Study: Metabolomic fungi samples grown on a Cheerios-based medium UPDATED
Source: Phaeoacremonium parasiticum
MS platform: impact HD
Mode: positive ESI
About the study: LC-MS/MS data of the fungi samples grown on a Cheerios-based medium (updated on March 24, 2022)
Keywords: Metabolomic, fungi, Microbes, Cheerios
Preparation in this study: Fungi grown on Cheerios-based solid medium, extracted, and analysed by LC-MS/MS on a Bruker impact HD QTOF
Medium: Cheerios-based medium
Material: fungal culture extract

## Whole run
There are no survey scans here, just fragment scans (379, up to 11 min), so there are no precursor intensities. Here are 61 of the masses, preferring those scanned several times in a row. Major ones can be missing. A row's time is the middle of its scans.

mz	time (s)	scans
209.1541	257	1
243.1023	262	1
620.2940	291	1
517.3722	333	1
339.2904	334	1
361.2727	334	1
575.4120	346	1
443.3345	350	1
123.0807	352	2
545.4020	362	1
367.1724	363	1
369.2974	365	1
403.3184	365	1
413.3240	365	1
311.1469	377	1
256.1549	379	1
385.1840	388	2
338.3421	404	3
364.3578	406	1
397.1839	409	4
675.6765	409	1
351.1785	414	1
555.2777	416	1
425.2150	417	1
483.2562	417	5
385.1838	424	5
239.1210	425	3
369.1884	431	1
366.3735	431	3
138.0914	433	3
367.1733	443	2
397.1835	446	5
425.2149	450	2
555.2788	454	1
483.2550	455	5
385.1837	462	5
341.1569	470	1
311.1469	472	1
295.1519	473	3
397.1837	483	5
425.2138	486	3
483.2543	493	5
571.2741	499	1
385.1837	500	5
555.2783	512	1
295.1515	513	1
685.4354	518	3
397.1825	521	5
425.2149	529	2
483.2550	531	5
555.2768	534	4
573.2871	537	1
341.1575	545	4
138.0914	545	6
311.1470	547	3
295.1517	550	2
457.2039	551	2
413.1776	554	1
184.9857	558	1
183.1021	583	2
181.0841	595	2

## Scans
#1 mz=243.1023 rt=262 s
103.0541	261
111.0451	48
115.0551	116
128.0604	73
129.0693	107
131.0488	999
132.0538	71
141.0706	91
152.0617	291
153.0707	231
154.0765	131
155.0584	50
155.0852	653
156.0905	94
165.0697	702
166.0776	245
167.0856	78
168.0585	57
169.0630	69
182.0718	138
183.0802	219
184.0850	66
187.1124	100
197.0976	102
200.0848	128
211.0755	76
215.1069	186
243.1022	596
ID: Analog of Desmethoxyyangonin (COc1cc(C=Cc2ccccc2)oc(=O)c1); mass difference +14.0157, +CH2. (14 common, 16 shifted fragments) Ion C15H15O3+, neutral C15H14O3. Probably one more CH2 (methylated form or homolog); the site is not known. The scaffold is a hypothesis.

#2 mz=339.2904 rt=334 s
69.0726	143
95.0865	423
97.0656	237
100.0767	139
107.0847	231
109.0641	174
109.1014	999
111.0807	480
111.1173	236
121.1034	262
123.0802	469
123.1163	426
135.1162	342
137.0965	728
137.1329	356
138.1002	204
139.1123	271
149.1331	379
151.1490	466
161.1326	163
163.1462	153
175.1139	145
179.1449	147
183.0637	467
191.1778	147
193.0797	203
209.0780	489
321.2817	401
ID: Likely formula C21H38O3 ([M+H]+, ion C21H39O3+).

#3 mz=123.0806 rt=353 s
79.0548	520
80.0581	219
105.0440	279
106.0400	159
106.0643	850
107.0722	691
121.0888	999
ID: Likely formula C8H10O ([M+H]+, ion C8H11O+).

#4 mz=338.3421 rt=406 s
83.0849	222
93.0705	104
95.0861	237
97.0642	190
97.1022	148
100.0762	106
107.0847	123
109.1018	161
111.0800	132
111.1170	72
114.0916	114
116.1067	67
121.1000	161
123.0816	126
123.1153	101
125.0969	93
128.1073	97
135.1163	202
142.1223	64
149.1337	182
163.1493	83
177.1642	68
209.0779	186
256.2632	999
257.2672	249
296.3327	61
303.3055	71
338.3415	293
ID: Peaks explained: 256.2632 C16H34NO+, 135.1163 C10H15+, 109.1018 C8H13+, 97.0642 C6H9O+, 95.0861 C7H11+, 83.0849 C6H11+. Likely formula C22H43NO ([M+H]+, ion C22H44NO+).

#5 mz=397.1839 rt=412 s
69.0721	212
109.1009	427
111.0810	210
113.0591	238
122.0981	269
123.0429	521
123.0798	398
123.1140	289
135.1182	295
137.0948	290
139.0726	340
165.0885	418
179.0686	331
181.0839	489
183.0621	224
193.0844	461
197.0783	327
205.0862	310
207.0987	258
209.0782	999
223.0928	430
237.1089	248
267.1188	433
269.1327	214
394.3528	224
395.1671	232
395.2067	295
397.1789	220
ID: Likely formula C18H30O8 ([M+Na]+, ion C18H30NaO8+). This scan alone may not settle the call.

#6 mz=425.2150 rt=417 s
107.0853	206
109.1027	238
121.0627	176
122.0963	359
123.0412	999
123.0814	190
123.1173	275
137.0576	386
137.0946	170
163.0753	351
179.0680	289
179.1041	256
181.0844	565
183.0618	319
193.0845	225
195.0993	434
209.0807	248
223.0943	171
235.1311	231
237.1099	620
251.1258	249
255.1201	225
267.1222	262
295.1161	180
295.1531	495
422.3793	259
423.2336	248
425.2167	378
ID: Assigned product ions: 179.1041 C9H16NaO2+, 163.0753 C10H11O2+, 123.1173 C9H15+, 107.0853 C8H11+. Likely formula C20H34O8 ([M+Na]+, ion C20H34NaO8+).

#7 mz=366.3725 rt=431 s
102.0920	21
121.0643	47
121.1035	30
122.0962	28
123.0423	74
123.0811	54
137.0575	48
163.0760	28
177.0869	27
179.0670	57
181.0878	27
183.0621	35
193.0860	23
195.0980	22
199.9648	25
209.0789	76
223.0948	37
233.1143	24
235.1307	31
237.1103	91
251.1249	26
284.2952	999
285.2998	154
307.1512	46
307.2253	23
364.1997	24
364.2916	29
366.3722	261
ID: Likely formula C24H47NO ([M+H]+, ion C24H48NO+).

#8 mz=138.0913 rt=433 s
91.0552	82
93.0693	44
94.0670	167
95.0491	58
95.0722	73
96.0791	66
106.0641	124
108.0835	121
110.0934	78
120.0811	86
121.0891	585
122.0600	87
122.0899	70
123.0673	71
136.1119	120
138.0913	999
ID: Likely formula C8H11NO ([M+H]+, ion C8H12NO+).

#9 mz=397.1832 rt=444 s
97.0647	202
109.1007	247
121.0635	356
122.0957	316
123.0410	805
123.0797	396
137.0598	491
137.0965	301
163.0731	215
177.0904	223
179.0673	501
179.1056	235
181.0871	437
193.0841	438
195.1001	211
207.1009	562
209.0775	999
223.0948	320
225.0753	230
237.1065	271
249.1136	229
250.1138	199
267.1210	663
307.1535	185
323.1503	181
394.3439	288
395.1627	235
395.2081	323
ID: Likely formula C18H30O8 ([M+Na]+, ion C18H30NaO8+). This scan alone may not settle the call.

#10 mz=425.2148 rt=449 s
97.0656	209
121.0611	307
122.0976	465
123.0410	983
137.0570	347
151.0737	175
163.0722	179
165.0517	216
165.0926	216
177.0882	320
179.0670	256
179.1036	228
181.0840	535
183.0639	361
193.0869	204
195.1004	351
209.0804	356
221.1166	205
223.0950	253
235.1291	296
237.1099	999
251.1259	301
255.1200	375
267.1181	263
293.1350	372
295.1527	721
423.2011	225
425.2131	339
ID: Likely formula C20H34O8 ([M+Na]+, ion C20H34NaO8+).

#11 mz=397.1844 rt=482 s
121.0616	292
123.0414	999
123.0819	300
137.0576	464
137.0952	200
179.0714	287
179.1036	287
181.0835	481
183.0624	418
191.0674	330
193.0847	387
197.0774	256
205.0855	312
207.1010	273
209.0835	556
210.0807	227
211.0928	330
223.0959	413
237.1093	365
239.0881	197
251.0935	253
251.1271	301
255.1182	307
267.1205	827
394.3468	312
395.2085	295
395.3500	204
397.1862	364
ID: Mass differences fit C6H10O4 to 251.1271. Likely formula C18H30O8 ([M+Na]+, ion C18H30NaO8+). This scan alone may not settle the call.

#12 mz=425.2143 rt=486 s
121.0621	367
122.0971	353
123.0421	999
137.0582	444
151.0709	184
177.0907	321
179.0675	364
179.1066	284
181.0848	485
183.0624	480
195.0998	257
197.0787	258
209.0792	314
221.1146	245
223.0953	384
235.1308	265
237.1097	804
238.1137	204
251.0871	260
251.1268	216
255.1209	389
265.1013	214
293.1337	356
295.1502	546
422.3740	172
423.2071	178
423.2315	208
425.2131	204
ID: Assigned product ions: 295.1502 C14H24NaO5+, 293.1337 C14H22NaO5+, 179.1066 C11H15O2+. Likely formula C20H34O8 ([M+Na]+, ion C20H34NaO8+).

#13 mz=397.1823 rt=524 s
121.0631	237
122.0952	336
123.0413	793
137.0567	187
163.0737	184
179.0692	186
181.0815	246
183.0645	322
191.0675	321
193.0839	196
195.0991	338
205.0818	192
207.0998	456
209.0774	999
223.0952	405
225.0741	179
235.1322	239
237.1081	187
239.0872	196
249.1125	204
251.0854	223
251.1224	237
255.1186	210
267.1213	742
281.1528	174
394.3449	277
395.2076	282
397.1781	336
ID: Mass differences fit C6H10O4 to 251.1224. Likely formula C18H30O8 ([M+Na]+, ion C18H30NaO8+). This scan alone may not settle the call.

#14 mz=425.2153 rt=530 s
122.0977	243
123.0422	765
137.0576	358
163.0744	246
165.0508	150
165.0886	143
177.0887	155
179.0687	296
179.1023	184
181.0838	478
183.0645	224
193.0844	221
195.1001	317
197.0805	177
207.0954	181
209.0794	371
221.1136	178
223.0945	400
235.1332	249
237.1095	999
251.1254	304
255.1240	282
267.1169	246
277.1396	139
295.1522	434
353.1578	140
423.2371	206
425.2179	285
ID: Likely formula C20H34O8 ([M+Na]+, ion C20H34NaO8+).

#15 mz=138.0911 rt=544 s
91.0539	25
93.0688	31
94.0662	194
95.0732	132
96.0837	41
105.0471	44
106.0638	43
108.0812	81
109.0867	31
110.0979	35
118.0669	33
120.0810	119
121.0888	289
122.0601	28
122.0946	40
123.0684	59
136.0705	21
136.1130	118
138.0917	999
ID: Fragments: 122.0601 C7H8NO+, 120.0810 C8H10N+, 108.0812 C7H10N+, 106.0638 C7H8N+, 93.0688 C7H9+, 91.0539 C7H7+. Likely formula C8H11NO ([M+H]+, ion C8H12NO+).

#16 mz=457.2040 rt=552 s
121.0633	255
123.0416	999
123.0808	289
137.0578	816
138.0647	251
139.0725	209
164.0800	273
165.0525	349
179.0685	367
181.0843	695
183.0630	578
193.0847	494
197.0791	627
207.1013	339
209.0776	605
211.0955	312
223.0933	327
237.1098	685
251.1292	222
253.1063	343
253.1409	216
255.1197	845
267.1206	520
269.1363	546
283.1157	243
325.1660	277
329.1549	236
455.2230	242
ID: Likely formula C20H34O10 ([M+Na]+, ion C20H34NaO10+). This scan alone may not settle the call.

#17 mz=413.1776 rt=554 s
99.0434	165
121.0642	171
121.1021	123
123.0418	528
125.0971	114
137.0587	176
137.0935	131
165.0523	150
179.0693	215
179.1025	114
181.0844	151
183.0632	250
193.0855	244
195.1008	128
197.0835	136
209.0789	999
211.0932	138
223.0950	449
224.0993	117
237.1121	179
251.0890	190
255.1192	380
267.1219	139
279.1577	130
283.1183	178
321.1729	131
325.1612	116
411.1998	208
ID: Likely formula C18H30O9 ([M+Na]+, ion C18H30NaO9+). This scan alone may not settle the call.

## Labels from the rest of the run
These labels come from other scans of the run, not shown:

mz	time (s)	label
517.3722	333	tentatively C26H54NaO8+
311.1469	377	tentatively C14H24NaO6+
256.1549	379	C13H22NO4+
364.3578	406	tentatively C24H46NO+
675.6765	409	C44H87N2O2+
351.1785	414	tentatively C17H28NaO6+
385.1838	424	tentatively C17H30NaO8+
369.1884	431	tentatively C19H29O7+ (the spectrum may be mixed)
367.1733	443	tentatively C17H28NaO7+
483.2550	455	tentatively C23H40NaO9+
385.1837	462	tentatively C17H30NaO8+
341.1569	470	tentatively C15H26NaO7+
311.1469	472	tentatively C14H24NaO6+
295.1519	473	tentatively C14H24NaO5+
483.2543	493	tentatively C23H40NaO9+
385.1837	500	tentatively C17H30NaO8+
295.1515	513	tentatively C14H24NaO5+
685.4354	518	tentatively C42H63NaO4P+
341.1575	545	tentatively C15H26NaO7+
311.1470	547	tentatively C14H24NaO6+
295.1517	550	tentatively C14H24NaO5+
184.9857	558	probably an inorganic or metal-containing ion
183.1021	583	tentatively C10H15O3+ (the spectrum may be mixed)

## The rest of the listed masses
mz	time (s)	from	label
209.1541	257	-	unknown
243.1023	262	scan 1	C15H15O3+
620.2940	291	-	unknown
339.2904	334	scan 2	probably C21H38O3 [M+H]+
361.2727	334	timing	probably [M+Na]+ of the molecule that gives 339.2904 (C21H38O3)
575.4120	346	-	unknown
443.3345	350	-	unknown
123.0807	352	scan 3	probably C8H10O [M+H]+
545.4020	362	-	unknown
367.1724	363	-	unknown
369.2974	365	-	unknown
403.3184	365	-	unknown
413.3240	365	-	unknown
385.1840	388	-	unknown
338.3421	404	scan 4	probably C22H43NO [M+H]+
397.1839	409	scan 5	probably C18H30O8 [M+Na]+
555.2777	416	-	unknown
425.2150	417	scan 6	probably C20H34O8 [M+Na]+
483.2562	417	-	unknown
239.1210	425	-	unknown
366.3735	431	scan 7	probably C24H47NO [M+H]+
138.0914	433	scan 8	probably C8H11NO [M+H]+
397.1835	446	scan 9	probably C18H30O8 [M+Na]+
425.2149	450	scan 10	probably C20H34O8 [M+Na]+
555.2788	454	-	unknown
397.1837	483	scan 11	probably C18H30O8 [M+Na]+
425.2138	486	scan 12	probably C20H34O8 [M+Na]+
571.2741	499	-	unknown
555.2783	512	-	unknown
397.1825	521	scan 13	probably C18H30O8 [M+Na]+
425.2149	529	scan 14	probably C20H34O8 [M+Na]+
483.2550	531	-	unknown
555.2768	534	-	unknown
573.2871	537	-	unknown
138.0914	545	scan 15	probably C8H11NO [M+H]+
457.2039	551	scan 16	probably C20H34O10 [M+Na]+
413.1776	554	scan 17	probably C18H30O9 [M+Na]+
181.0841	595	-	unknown